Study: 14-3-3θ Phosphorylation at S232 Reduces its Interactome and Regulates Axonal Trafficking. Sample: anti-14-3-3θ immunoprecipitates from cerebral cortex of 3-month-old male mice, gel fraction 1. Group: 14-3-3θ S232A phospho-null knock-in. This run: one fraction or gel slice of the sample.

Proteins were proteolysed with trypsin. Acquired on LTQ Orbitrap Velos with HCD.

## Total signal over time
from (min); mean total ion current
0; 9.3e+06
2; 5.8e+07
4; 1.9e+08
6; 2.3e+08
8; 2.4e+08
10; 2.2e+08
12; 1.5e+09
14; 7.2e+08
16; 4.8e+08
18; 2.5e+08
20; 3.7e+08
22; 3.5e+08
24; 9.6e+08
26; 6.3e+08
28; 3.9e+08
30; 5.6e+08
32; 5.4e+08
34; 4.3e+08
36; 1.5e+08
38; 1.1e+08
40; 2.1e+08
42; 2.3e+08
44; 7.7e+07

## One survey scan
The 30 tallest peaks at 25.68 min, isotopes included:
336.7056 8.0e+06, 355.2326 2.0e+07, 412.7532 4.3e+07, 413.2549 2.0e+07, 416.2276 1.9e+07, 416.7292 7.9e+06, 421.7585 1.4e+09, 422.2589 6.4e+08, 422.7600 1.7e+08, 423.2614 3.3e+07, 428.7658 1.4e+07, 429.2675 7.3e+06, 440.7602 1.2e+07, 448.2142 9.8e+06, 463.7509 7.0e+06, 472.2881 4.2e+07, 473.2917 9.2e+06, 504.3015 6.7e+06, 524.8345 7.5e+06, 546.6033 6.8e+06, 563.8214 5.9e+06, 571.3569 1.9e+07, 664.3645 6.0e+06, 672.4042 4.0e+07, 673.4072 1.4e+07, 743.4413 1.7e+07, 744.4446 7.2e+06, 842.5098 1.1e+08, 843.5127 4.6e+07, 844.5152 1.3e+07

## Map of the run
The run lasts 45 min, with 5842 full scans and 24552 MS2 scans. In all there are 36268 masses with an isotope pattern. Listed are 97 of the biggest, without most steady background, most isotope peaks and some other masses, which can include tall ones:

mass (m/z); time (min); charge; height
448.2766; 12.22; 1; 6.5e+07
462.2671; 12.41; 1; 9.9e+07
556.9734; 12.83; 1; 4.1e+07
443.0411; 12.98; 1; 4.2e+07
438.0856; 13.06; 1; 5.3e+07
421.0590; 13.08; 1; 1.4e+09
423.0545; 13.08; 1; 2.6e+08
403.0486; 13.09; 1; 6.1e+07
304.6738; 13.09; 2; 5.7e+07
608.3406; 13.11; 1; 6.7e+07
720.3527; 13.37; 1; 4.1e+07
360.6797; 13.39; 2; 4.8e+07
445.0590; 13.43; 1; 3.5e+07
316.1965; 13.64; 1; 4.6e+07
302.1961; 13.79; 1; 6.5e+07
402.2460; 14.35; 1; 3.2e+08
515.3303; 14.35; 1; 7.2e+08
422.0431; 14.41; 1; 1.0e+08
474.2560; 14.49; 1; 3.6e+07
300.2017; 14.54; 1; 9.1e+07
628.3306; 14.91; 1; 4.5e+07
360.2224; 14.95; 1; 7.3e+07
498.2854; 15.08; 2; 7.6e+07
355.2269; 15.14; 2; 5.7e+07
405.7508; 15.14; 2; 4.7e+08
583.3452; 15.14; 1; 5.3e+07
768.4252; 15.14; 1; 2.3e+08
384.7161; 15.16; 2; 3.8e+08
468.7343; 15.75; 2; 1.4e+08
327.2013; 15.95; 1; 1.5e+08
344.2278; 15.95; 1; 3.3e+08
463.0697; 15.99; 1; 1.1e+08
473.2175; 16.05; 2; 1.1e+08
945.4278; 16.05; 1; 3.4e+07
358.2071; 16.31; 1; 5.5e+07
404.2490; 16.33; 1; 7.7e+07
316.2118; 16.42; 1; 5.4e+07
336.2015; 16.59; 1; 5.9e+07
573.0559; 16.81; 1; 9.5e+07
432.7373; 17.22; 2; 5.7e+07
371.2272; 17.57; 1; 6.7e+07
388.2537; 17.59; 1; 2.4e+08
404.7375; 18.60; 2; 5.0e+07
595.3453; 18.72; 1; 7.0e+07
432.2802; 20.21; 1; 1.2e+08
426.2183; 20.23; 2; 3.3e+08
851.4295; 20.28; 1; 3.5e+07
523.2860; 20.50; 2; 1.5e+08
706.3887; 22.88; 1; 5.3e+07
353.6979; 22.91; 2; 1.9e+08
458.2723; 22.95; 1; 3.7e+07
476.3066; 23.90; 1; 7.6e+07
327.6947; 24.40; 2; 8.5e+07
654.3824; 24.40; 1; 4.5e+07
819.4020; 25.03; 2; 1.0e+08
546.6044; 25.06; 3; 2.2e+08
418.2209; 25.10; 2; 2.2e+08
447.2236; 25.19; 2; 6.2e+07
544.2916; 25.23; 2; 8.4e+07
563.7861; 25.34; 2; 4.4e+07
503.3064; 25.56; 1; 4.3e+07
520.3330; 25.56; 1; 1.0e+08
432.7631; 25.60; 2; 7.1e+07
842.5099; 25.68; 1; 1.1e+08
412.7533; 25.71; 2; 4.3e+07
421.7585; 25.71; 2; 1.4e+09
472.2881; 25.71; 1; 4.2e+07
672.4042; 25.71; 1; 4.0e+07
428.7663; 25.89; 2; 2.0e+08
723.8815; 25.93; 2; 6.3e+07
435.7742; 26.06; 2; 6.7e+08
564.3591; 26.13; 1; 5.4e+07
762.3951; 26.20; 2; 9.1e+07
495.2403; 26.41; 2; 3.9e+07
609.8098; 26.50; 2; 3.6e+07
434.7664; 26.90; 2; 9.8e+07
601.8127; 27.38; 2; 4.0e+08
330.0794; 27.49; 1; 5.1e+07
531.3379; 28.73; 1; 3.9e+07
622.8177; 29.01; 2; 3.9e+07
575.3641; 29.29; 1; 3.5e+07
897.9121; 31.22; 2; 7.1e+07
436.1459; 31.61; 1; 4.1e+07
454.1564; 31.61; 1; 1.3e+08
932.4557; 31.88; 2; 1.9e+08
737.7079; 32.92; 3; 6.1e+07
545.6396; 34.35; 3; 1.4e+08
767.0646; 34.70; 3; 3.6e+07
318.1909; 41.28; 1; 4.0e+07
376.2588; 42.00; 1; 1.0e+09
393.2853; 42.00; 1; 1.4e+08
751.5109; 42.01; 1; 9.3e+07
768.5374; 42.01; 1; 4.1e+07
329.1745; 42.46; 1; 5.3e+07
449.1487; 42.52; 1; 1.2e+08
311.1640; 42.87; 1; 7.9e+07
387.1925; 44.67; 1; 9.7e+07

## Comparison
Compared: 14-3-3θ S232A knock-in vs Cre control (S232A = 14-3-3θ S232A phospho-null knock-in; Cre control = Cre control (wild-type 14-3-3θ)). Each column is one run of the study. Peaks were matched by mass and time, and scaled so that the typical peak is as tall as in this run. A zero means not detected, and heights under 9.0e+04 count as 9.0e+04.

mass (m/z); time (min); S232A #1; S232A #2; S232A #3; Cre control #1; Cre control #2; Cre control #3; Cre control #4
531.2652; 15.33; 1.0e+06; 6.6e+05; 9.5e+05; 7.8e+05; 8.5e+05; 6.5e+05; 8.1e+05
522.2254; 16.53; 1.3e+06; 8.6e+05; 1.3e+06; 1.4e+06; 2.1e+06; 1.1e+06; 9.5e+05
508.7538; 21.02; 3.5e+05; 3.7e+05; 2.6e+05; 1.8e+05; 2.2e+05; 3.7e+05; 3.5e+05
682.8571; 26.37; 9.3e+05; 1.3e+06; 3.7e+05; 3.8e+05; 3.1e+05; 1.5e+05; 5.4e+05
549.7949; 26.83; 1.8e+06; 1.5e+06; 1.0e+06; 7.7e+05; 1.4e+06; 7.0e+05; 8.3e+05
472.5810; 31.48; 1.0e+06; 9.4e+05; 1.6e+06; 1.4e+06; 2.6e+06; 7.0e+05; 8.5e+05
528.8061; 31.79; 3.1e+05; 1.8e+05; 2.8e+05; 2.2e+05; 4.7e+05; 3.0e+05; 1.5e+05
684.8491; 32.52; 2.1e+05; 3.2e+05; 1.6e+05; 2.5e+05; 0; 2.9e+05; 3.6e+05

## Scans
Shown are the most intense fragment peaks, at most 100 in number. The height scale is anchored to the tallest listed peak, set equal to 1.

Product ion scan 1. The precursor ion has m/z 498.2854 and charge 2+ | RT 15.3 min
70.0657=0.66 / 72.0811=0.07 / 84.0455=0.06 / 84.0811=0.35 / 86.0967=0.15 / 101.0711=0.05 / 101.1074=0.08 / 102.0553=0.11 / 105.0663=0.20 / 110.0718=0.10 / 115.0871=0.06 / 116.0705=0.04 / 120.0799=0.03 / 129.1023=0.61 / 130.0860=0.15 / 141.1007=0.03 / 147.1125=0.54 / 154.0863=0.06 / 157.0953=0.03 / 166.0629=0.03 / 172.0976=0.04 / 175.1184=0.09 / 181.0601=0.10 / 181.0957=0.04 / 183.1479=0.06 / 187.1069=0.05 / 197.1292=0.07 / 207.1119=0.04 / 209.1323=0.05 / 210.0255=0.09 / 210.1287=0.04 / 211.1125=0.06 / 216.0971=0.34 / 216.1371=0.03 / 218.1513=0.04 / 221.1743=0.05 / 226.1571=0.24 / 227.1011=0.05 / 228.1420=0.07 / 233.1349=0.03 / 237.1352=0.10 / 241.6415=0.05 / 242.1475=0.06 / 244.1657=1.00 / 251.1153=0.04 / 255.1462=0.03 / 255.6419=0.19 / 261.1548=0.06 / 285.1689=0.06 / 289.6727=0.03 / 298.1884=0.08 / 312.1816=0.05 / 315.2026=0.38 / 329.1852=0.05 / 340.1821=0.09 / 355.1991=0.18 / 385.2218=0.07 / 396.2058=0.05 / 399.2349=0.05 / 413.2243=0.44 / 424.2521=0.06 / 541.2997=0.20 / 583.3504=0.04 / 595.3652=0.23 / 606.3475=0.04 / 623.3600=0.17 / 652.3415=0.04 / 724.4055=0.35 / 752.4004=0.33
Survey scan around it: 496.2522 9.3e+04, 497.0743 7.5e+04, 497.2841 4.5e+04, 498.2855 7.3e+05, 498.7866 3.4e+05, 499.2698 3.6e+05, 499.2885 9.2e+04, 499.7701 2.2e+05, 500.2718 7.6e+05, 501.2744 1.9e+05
Peptide: ARGQPLEPK
ID confidence: secure, 99%
Alternative assignments: none
Matched peaks: 70.0657 imm. P, 84.0455 imm. E-H2O, 84.0811 imm. K-NH3, 86.0967 imm. L/I, 101.0711 imm. Q, 101.1074 imm. K, 102.0553 imm. E, 129.1023 y1-H2O, 130.0860 y1-NH3, 147.1125 y1, 227.1011 internal EP, 228.1420 b2, 244.1657 y2, 255.6419 b5++, 285.1689 b3, 312.1816 b6++, 355.1991 y3-H2O, 396.2058 b4-NH3, 413.2243 b4, 583.3504 y5, 595.3652 a6, 623.3600 b6, 724.4055 a7, 752.4004 b7

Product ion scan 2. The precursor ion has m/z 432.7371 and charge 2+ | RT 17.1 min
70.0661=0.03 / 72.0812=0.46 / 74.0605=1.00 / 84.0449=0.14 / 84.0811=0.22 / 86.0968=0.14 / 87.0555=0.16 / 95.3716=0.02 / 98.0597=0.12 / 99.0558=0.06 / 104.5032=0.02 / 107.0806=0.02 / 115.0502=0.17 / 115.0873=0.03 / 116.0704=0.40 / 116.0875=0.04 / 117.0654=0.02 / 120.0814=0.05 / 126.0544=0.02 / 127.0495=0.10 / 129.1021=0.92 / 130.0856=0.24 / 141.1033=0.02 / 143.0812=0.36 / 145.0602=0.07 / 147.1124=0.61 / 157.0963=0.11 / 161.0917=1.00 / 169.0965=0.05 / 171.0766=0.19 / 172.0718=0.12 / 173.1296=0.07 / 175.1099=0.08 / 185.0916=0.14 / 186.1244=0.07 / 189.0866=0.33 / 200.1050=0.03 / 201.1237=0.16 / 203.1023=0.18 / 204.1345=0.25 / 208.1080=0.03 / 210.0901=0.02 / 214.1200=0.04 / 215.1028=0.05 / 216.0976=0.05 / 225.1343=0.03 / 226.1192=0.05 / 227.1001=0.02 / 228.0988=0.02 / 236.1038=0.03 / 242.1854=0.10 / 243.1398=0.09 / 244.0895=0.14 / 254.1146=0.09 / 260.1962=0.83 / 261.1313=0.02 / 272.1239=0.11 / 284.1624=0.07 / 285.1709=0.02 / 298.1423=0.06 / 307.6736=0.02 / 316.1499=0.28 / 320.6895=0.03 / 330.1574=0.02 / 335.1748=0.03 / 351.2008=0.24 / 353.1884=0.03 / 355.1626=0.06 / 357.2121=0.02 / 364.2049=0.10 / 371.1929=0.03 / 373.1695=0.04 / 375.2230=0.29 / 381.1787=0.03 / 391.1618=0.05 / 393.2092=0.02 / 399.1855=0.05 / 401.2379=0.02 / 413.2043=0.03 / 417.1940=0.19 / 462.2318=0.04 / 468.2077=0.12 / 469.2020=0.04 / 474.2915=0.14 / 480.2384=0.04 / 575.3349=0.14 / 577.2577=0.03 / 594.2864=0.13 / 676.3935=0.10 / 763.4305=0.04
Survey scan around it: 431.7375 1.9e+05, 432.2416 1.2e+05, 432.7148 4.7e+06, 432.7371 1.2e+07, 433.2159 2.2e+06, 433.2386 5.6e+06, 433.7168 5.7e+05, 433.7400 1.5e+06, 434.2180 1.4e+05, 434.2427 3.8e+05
Peptide: TSTTVDLK
ID confidence: secure, 99%
Alternative assignments: none
Matched peaks: 72.0812 imm. V, 74.0605 a1, 84.0811 imm. K-NH3, 86.0968 imm. L/I, 129.1021 y1-H2O, 130.0856 y1-NH3, 147.1124 y1, 161.0917 a2, 171.0766 b2-H2O, 173.1296 internal TV-CO, 185.0916 internal TT-H2O, 189.0866 b2, 201.1237 internal TV, 203.1023 internal TT, 215.1028 internal VD, 242.1854 y2-H2O, 260.1962 y2, 272.1239 b3-H2O, 316.1499 internal TVD, 357.2121 y3-H2O, 373.1695 b4-H2O, 375.2230 y3, 417.1940 internal TTVD, 474.2915 y4, 575.3349 y5

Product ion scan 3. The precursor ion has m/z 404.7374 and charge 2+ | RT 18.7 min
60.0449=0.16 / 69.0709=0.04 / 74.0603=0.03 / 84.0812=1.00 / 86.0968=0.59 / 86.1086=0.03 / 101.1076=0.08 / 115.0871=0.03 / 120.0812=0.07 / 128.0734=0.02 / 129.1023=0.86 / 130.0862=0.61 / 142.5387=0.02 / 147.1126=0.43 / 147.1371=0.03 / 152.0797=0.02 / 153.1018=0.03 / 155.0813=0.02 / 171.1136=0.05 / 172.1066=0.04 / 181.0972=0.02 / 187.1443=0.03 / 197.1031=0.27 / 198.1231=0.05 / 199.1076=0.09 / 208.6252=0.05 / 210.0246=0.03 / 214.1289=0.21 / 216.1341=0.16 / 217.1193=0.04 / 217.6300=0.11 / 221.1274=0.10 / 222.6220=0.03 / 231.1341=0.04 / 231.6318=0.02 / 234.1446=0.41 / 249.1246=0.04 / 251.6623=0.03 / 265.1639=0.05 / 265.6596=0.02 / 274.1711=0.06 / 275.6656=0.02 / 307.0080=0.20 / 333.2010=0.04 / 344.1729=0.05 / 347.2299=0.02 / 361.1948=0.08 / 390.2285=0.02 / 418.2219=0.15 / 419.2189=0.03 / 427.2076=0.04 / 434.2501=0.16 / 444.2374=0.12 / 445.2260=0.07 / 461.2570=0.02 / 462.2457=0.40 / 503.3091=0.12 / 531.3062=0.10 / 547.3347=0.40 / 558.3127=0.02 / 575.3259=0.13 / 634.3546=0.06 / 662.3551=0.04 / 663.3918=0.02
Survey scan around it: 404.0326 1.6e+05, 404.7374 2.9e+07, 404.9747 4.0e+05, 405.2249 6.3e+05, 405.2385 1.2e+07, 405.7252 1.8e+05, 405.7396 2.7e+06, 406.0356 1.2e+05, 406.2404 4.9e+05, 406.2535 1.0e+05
Peptide: GRFTISK
ID confidence: probable, 95%
Alternative assignments: none
Matched peaks: 60.0449 imm. S, 74.0603 imm. T, 84.0812 imm. K-NH3, 86.0968 imm. L/I, 101.1076 imm. K, 120.0812 imm. F, 129.1023 y1-H2O, 130.0862 y1-NH3, 147.1126 y1, 197.1031 b2-NH3, 214.1289 b2, 216.1341 y2-H2O, 217.1193 y2-NH3, 221.1274 internal FT-CO, 222.6220 b4-H2O++, 234.1446 y2, 249.1246 internal FT, 333.2010 a3, 344.1729 b3-NH3, 347.2299 y3, 361.1948 b3, 434.2501 a4, 444.2374 b4-H2O, 445.2260 b4-NH3, 462.2457 b4, 547.3347 a5, 558.3127 b5-NH3, 575.3259 b5, 662.3551 b6

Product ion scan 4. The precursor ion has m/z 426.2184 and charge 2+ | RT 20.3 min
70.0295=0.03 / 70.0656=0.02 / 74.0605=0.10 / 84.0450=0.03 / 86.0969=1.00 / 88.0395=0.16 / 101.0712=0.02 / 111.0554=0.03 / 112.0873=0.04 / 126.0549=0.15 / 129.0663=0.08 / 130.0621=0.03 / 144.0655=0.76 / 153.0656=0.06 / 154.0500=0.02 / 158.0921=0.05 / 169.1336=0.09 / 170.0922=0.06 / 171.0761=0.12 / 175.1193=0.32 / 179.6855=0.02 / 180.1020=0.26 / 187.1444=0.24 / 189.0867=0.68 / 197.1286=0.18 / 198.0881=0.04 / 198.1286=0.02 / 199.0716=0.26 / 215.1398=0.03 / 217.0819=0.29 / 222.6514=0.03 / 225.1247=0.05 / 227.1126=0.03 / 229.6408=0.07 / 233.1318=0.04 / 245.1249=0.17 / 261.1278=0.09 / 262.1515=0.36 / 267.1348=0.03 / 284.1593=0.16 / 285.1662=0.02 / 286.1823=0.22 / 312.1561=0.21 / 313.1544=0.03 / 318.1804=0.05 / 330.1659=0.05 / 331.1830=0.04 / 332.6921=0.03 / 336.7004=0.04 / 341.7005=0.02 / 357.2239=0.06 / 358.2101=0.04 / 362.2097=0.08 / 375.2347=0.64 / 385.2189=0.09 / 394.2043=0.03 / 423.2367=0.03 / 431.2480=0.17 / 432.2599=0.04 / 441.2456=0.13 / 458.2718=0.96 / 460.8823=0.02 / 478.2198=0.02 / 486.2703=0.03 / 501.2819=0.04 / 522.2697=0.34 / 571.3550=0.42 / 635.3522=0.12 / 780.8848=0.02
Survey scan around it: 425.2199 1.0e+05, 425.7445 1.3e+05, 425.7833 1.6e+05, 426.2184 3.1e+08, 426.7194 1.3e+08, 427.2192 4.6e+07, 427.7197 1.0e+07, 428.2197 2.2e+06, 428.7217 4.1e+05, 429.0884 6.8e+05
Peptide: DTLM[Oxidation]ISR
ID confidence: secure, 99%
Alternative assignments: none
Matched peaks: 74.0605 imm. T, 86.0969 imm. L/I, 88.0395 a1, 112.0873 imm. R-NH3, 158.0921 y1-NH3, 175.1193 y1, 187.1444 internal TL-CO, 189.0867 a2, 197.1286 internal TL-H2O, 199.0716 b2-H2O, 215.1398 internal TL, 217.0819 b2, 233.1318 internal LM[Oxidation]-CO, 245.1249 y2-NH3, 261.1278 internal LM[Oxidation], 262.1515 y2, 286.1823 y5-CH4SO++, 312.1561 b3-H2O, 318.1804 y5++, 330.1659 b3, 357.2239 y3-H2O, 358.2101 y3-NH3, 375.2347 y3, 458.2718 y4-CH4SO, 522.2697 y4, 571.3550 y5-CH4SO, 635.3522 y5

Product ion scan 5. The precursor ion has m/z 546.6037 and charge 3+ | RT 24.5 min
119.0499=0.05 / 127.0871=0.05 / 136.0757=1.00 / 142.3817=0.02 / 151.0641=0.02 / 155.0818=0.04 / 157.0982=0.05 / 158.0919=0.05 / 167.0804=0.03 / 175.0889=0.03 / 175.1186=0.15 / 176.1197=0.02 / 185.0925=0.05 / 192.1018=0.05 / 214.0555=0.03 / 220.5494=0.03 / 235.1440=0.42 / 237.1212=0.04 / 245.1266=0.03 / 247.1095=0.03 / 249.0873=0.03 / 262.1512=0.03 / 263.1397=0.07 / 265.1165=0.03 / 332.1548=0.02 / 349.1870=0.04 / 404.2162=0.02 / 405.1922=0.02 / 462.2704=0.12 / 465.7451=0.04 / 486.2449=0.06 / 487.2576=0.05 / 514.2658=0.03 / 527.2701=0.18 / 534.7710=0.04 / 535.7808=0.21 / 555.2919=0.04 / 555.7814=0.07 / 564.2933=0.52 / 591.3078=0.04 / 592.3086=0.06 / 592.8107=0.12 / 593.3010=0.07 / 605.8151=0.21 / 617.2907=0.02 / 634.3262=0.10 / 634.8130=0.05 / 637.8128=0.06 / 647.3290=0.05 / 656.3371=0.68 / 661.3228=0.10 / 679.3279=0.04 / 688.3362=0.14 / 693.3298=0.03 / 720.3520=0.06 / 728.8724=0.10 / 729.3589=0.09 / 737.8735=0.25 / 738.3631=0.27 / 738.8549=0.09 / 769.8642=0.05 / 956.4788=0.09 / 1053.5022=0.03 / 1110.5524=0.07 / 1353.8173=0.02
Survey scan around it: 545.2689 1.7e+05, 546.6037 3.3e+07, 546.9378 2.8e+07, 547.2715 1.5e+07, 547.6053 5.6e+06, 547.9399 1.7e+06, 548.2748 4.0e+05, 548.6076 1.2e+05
Peptide: VYTM[Oxidation]GPPREELSSR
ID confidence: secure, 99%
Alternative assignments: none
Matched peaks: 127.0871 internal GP-CO, 136.0757 imm. Y, 155.0818 internal GP, 158.0919 y1-NH3, 175.1186 y1, 176.1197 y1 13C, 235.1440 a2, 237.1212 internal YT-CO, 245.1266 b2-H2O, 247.1095 internal YT-H2O, 262.1512 y2, 263.1397 b2, 265.1165 internal YT, 332.1548 y3-NH3, 349.1870 y3, 462.2704 y4, 487.2576 y8++, 527.2701 y9-NH3++, 535.7808 y9++, 555.2919 y10-H2O++, 555.7814 y10-NH3++, 564.2933 y10++, 591.3078 y5, 605.8151 y11-CH4SO++, 637.8128 y11++, 656.3371 y12-CH4SO++, 679.3279 y12-H2O++, 688.3362 y12++, 720.3520 y6, 737.8735 y13-CH4SO++, 769.8642 y13++, 956.4788 y8-NH3, 1110.5524 y10-NH3

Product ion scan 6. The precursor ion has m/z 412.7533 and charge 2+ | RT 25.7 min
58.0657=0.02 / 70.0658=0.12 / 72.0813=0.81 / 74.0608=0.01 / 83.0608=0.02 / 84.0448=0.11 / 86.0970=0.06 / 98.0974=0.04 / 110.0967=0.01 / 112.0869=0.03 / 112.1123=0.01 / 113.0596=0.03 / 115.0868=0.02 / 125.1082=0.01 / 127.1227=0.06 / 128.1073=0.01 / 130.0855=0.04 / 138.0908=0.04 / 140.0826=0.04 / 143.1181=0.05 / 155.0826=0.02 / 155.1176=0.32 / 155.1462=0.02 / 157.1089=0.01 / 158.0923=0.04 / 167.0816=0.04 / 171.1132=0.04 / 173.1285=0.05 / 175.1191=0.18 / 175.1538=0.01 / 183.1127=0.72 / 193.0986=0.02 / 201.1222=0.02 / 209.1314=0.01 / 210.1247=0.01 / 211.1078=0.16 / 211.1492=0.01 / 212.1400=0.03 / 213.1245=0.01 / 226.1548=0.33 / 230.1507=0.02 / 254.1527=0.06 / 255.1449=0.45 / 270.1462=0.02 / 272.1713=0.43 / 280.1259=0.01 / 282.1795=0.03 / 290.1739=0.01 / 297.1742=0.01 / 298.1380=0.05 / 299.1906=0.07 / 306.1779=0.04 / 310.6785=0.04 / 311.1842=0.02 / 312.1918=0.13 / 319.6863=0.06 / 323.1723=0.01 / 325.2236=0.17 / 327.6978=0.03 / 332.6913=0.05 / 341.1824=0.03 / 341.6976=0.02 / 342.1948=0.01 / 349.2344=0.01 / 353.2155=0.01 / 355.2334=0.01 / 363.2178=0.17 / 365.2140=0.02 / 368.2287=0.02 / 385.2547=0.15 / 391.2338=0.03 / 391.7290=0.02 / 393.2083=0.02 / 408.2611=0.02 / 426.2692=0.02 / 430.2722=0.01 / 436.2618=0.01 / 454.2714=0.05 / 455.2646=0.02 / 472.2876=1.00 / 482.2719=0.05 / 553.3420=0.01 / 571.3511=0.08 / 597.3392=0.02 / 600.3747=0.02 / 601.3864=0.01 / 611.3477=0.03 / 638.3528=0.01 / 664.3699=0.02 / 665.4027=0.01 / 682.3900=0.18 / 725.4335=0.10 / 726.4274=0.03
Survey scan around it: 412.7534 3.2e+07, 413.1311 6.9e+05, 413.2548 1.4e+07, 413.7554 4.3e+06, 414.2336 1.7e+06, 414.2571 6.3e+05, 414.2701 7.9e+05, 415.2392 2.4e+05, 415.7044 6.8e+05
Peptide: TVAPALPR
ID confidence: favoured, 80%
Alternative assignments: something else [outside chance, 20%]
Source protein: Endoplasmic reticulum junction formation protein lunapark (Lnpk, Q7TQ95), if the peptide is right
Matched peaks: 70.0658 imm. P, 72.0813 imm. V, 74.0608 a1, 86.0970 imm. L/I, 112.0869 imm. R-NH3, 143.1181 internal VA-CO, 157.1089 y1-H2O, 158.0923 y1-NH3, 171.1132 internal VA, 173.1285 a2, 175.1191 y1, 183.1127 b2-H2O, 201.1222 b2, 254.1527 b3-H2O, 255.1449 y2-NH3, 272.1713 y2, 282.1795 internal PAL, 353.2155 internal APAL, 368.2287 y3-NH3, 385.2547 y3, 553.3420 b6

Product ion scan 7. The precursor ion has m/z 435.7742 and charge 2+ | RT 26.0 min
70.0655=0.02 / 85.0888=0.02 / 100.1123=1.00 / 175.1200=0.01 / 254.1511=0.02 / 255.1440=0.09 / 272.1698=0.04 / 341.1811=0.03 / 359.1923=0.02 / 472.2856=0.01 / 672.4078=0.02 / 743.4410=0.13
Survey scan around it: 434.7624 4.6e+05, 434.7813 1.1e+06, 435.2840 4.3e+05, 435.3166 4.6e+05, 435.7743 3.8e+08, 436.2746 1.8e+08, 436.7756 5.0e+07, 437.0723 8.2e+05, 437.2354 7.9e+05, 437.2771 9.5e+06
Peptide: SVLVLSPR
ID confidence: favoured, 80%
Alternative assignments: something else [outside chance, 20%]
Source protein: Cullin-9 (Cul9, Q80TT8), if the peptide is right
Matched peaks: 70.0655 imm. P, 175.1200 y1, 255.1440 y2-NH3, 272.1698 y2, 472.2856 y4

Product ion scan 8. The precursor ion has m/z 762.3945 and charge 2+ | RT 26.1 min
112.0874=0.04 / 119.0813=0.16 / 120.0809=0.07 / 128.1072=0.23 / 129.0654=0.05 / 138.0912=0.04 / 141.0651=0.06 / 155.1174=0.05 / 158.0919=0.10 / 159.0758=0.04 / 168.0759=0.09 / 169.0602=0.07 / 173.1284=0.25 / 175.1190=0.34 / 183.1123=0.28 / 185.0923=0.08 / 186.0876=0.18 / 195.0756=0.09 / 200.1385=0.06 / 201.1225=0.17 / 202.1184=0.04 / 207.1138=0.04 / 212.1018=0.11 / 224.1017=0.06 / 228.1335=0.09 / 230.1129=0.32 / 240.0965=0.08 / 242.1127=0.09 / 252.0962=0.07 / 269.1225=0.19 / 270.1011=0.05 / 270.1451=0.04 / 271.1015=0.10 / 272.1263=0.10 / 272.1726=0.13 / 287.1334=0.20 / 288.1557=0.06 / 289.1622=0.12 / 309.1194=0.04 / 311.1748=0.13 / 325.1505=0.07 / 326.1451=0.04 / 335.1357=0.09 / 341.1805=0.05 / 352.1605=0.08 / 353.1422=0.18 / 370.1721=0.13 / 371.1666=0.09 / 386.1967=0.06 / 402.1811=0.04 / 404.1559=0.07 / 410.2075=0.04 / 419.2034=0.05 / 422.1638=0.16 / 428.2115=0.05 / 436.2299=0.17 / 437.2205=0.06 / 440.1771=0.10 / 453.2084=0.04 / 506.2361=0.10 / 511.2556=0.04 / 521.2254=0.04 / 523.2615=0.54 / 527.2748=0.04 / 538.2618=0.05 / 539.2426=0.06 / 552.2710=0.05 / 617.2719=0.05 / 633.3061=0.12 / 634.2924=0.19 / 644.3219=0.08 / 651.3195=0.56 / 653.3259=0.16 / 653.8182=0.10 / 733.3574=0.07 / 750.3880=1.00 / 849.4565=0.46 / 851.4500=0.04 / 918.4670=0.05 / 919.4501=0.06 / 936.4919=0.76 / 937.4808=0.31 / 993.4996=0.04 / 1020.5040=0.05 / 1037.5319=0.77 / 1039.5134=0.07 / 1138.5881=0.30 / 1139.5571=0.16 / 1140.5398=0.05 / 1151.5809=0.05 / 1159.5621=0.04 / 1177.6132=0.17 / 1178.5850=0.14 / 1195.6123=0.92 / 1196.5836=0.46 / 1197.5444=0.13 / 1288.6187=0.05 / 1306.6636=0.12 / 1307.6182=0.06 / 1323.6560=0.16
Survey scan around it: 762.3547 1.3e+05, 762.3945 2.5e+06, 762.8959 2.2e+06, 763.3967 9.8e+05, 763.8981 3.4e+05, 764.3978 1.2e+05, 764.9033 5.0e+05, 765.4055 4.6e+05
Peptide: VTQGTTSVVQSFNR
ID confidence: secure, 99%
Alternative assignments: none
Matched peaks: 112.0874 imm. R-NH3, 120.0809 imm. F, 141.0651 internal GT-H2O, 158.0919 y1-NH3, 159.0758 internal GT, 173.1284 a2, 175.1190 y1, 183.1123 b2-H2O, 186.0876 internal QG, 200.1385 internal VQ-CO, 201.1225 b2, 202.1184 internal TQ-CO, 212.1018 internal TQ-H2O, 228.1335 internal VQ, 230.1129 internal TQ, 269.1225 internal TQG-H2O, 270.1451 internal TSV-H2O, 287.1334 internal TQG, 288.1557 internal TSV, 289.1622 y2, 311.1748 b3-H2O, 386.1967 b4, 419.2034 y3-NH3, 436.2299 y3, 506.2361 y4-NH3, 523.2615 y4, 633.3061 y5-H2O, 634.2924 y5-NH3, 651.3195 y5, 653.3259 y12-H2O++, 653.8182 y12-NH3++, 733.3574 y6-NH3, 750.3880 y6, 849.4565 y7, 918.4670 y8-H2O, 919.4501 y8-NH3, 936.4919 y8, 1020.5040 y9-NH3, 1037.5319 y9, 1138.5881 y10, 1177.6132 y11-H2O, 1178.5850 y11-NH3, 1195.6123 y11, 1323.6560 y12

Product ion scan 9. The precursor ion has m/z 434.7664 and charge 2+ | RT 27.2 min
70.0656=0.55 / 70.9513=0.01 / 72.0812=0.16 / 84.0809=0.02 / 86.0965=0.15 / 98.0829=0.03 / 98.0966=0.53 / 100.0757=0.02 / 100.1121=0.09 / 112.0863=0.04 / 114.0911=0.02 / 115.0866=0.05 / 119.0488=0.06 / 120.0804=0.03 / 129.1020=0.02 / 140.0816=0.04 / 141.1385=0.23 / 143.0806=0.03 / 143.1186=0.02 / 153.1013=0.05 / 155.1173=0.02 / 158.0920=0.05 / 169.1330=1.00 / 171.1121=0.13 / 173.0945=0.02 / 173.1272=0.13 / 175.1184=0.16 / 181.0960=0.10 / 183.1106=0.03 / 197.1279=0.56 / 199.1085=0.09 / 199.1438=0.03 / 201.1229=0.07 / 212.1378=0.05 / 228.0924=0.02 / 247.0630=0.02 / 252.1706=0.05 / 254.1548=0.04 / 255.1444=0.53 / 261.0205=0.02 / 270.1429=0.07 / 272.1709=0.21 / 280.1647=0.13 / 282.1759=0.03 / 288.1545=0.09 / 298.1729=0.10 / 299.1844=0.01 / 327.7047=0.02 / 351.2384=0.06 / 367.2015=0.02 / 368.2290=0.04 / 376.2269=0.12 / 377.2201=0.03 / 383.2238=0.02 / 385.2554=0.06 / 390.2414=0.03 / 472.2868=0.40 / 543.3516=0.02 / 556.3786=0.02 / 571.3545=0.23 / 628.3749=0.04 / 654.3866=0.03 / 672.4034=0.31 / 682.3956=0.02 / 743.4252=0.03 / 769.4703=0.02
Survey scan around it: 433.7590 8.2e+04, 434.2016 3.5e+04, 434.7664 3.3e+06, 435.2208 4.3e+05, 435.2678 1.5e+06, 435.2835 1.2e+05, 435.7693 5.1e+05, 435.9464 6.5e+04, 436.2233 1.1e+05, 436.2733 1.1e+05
Peptide: LSPVISPR
ID confidence: favoured, 80%
Alternative assignments: LSPVSIPR [outside chance, 10%]
Source protein: Phosphodiesterase (Pde4d, F6QFD1), if the peptide is right
Matched peaks, assuming the first: 70.0656 imm. P, 72.0812 imm. V, 86.0965 imm. L/I, 112.0863 imm. R-NH3, 158.0920 y1-NH3, 173.1272 a2, 175.1184 y1, 183.1106 b2-H2O, 201.1229 b2, 255.1444 y2-NH3, 272.1709 y2, 280.1647 b3-H2O, 298.1729 b3, 472.2868 y4, 571.3545 y5

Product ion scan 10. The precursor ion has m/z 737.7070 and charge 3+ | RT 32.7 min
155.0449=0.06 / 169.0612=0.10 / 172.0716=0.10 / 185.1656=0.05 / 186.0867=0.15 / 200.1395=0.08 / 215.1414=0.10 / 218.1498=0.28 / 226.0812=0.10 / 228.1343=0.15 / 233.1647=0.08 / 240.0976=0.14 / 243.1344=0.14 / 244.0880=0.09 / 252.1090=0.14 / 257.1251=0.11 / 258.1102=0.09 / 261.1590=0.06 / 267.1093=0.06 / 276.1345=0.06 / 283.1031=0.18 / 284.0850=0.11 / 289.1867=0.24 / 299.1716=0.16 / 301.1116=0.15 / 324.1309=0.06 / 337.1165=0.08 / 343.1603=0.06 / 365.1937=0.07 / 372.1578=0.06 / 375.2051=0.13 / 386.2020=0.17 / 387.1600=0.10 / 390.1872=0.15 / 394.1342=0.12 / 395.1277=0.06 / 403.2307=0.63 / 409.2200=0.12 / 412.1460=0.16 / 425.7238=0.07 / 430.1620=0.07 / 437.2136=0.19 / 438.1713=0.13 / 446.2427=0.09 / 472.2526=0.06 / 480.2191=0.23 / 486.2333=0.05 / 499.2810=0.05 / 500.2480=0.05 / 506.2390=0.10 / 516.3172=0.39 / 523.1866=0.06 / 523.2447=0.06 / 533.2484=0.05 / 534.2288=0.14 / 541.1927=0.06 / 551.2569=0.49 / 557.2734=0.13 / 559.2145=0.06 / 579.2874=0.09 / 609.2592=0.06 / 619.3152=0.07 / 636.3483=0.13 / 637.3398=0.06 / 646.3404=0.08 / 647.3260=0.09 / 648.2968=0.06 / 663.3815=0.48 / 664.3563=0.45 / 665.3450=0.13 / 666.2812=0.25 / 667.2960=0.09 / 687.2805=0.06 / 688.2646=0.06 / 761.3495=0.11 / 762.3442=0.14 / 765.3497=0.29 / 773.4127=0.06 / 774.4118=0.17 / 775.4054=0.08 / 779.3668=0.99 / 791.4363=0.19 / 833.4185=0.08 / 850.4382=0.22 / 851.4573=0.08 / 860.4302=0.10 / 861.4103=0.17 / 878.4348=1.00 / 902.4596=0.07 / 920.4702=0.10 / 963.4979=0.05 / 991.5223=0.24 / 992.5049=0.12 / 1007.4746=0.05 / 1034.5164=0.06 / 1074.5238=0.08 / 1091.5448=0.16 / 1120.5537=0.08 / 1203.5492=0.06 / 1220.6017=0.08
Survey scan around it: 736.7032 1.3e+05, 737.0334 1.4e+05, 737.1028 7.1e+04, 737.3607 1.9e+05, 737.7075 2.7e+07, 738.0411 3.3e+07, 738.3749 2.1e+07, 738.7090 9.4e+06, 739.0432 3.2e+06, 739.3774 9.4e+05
Peptide: LGEHNIDVLEGNEQFINAAK
ID confidence: secure, 99%
Alternative assignments: none
Source protein: Trypsin (P00761, Sus scrofa), a common contaminant
Matched peaks: 172.0716 internal GN, 186.0867 internal NA, 200.1395 y2-H2O, 218.1498 y2, 228.1343 internal NI, 233.1647 internal FI-CO, 240.0976 internal EQ-H2O, 243.1344 internal LE, 252.1090 internal HN, 257.1251 internal NAA, 258.1102 internal EQ, 261.1590 internal FI, 267.1093 internal EH, 276.1345 b5++, 283.1031 internal EGN-H2O, 289.1867 y3, 299.1716 internal INA, 301.1116 internal EGN, 324.1309 internal GEH, 343.1603 internal NID, 365.1937 internal HNI, 375.2051 internal FIN, 386.2020 y4-NH3, 390.1872 b7++, 403.2307 y4, 409.2200 a4, 437.2136 b4, 438.1713 internal GEHN, 446.2427 internal FINA, 480.2191 internal HNID, 499.2810 y5-NH3, 516.3172 y5, 533.2484 b5-H2O, 534.2288 b5-NH3, 551.2569 b5, 663.3815 y6, 761.3495 b7-H2O, 762.3442 b7-NH3, 774.4118 y7-NH3, 779.3668 b7, 791.4363 y7, 850.4382 a8, 860.4302 b8-H2O, 861.4103 b8-NH3, 878.4348 b8, 902.4596 y8-H2O, 920.4702 y8, 991.5223 b9, 1034.5164 y9, 1074.5238 y10-NH3, 1091.5448 y10, 1120.5537 b10, 1203.5492 y11-NH3, 1220.6017 y11

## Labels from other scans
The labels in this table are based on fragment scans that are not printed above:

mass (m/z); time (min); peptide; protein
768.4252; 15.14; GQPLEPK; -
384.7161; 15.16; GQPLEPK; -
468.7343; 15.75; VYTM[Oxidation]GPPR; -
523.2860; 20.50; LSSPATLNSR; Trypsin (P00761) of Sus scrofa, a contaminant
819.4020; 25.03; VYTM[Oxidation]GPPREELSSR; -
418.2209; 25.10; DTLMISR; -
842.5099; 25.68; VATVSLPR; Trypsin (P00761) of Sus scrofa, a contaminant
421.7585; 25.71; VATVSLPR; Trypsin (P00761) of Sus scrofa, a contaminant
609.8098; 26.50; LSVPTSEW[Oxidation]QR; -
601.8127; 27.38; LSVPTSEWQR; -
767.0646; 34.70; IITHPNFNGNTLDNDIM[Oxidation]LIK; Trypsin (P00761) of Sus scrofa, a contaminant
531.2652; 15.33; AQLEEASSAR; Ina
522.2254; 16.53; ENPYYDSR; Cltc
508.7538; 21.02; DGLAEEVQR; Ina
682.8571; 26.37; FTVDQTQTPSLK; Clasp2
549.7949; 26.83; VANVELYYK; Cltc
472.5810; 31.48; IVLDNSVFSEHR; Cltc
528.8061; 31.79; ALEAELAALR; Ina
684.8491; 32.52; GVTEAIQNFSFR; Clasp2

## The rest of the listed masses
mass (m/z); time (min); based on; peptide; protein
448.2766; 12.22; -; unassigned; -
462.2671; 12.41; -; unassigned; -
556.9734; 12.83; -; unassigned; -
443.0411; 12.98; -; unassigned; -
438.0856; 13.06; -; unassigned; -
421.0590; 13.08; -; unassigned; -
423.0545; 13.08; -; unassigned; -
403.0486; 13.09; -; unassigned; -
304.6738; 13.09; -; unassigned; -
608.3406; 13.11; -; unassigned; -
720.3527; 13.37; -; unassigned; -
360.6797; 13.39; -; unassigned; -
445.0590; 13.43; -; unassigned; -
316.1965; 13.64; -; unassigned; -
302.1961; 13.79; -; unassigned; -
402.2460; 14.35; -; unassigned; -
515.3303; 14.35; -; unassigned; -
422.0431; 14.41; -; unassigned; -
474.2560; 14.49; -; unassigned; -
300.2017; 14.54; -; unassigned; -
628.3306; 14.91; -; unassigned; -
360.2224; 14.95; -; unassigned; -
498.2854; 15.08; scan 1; ARGQPLEPK; -
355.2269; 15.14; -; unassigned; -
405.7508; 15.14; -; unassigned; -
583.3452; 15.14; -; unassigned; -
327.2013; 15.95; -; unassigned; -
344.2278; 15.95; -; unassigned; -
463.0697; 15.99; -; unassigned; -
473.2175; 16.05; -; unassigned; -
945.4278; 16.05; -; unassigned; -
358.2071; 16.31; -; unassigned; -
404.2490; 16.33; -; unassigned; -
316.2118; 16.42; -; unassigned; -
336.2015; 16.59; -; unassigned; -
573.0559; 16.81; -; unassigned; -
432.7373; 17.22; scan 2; TSTTVDLK; -
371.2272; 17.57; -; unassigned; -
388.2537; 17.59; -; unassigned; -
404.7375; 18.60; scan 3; GRFTISK; -
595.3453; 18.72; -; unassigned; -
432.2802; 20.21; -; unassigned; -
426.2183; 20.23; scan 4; DTLM[Oxidation]ISR; -
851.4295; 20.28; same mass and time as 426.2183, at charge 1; DTLM[Oxidation]ISR; -
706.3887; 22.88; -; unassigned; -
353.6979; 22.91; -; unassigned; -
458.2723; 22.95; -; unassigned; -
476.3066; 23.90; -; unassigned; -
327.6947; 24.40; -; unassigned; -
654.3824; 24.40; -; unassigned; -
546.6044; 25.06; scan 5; VYTM[Oxidation]GPPREELSSR; -
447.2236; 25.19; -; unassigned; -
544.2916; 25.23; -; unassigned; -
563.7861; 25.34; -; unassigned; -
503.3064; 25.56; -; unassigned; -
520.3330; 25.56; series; likely a PEG-type polymer or detergent, in a series with steps of C2H4O; -
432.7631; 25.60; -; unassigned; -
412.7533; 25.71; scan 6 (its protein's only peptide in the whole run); TVAPALPR (uncertain); Lnpk, if the peptide is right (rests on one peptide)
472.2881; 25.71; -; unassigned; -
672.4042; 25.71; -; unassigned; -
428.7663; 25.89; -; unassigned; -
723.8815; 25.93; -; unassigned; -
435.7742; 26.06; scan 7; SVLVLSPR (uncertain); Cul9, if the peptide is right
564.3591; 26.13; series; likely a PEG-type polymer or detergent, in a series with steps of C2H4O; -
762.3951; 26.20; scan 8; VTQGTTSVVQSFNR; -
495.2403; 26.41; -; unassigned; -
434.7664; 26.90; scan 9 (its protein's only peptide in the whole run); LSPVISPR (uncertain); Pde4d, if the peptide is right (rests on one peptide)
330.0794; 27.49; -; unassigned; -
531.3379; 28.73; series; likely a PEG-type polymer or detergent, in a series with steps of C2H4O; -
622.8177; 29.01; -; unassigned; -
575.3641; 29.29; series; likely a PEG-type polymer or detergent, in a series with steps of C2H4O; -
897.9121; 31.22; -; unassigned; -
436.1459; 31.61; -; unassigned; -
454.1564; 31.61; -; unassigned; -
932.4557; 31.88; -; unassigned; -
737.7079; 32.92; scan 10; LGEHNIDVLEGNEQFINAAK; Trypsin (P00761) of Sus scrofa, a contaminant
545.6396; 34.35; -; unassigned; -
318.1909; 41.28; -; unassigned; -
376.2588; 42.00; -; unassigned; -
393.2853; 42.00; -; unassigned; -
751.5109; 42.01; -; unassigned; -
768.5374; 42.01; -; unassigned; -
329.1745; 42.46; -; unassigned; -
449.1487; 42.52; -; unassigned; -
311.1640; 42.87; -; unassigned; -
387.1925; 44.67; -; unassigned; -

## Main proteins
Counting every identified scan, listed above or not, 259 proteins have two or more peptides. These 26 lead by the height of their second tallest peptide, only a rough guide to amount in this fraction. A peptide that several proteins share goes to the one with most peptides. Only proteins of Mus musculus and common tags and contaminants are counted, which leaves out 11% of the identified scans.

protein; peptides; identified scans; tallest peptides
Trypsin (P00761, Sus scrofa), a common contaminant; 28; 173; 1.4e+09 1.5e+08 6.1e+07
Keratin, type II cytoskeletal 1 (KRT1, P04264, Homo sapiens), a common contaminant; 30; 70; 1.2e+07 1.2e+07 1.2e+07
14-3-3 protein theta (Ywhaq, P68254); 17; 52; 1.1e+07 9.8e+06 6.2e+06
Sodium/potassium-transporting ATPase subunit alpha-3 (Atp1a3, Q6PIC6); 38; 111; 1.3e+07 9.6e+06 9.4e+06
SRC kinase signaling inhibitor 1 (Srcin1, Q9QWI6); 78; 272; 1.9e+07 8.5e+06 7.7e+06
Immunoglobulin heavy constant gamma 2B (Ighg2b, P01867); 12; 45; 1.1e+07 7.7e+06 7.0e+06
Disintegrin and metalloproteinase domain-containing protein 22 (Adam22, Q9R1V6); 20; 48; 7.4e+06 7.1e+06 7.0e+06
Spectrin beta chain, non-erythrocytic 1 (Sptbn1, Q62261); 41; 72; 7.3e+06 6.6e+06 2.5e+06
Leucine-rich glioma-inactivated protein 1 (Lgi1, Q9JIA1); 17; 51; 1.2e+07 6.6e+06 3.1e+06
Albumin (ALB, P02769, Bos taurus), a common contaminant; 26; 81; 6.7e+06 5.9e+06 4.2e+06
14-3-3 protein zeta/delta (Ywhaz, P63101); 8; 23; 6.0e+06 5.7e+06 3.2e+06
Heat shock cognate 71 kDa protein (Hspa8, P63017); 28; 80; 8.1e+06 5.5e+06 4.8e+06
Calcium/calmodulin-dependent protein kinase type II subunit alpha (Camk2a, P11798); 15; 47; 8.6e+06 5.5e+06 3.3e+06
Neurofilament light polypeptide (Nefl, P08551); 27; 47; 5.4e+06 5.3e+06 4.0e+06
Keratin, type I cytoskeletal 10 (KRT10, P13645, Homo sapiens), a common contaminant; 24; 69; 9.3e+06 5.0e+06 3.6e+06
Spectrin alpha chain, non-erythrocytic 1 (Sptan1, P16546); 67; 109; 5.0e+06 4.5e+06 3.7e+06
Keratin, type I cytoskeletal 9 (KRT9, P35527, Homo sapiens), a common contaminant; 19; 36; 8.0e+06 4.5e+06 4.3e+06
Dihydropyrimidinase-related protein 2 (Dpysl2, O08553); 21; 77; 5.5e+06 4.4e+06 3.7e+06
Myelin proteolipid protein (Plp1, P60202); 5; 8; 4.9e+06 4.1e+06 3.2e+06
AP-2 complex subunit beta (Ap2b1, Q9DBG3); 13; 18; 6.8e+06 3.9e+06 2.4e+06
Ig-like domain-containing protein (Q9D8L4); 8; 30; 2.2e+07 3.8e+06 3.3e+06
IQ motif and SEC7 domain-containing protein 1 (Iqsec1, Q8R0S2); 23; 46; 7.3e+06 3.6e+06 2.0e+06
Ras/Rap GTPase-activating protein SynGAP (Syngap1, F6SEU4); 23; 32; 3.7e+06 3.4e+06 3.2e+06
Sodium/potassium-transporting ATPase subunit alpha-1 (Atp1a1, Q8VDN2); 10; 13; 3.5e+06 3.2e+06 3.0e+06
Serine/threonine-protein kinase MARK1 (Mark1, Q8VHJ5); 28; 61; 3.2e+06 3.1e+06 3.0e+06
Excitatory amino acid transporter 2 (Slc1a2, P43006); 9; 25; 3.5e+06 3.0e+06 9.0e+05

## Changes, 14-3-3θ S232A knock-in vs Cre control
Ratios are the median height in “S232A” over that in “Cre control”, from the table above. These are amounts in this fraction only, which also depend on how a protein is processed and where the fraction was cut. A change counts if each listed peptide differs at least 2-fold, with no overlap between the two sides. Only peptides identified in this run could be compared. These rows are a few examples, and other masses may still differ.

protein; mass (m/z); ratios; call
CLIP-associating protein 2 (Clasp2, Q8BRT1); 682.8571, 684.8491; 2.7, 0.78; not clearly different
Alpha-internexin (Ina, P46660); 531.2652, 508.7538, 528.8061; 1.2, 1.2, 1.1; not clearly different
Clathrin heavy chain 1 (Cltc, Q68FD5); 549.7949, 522.2254, 472.5810; 1.9, 1, 0.89; not clearly different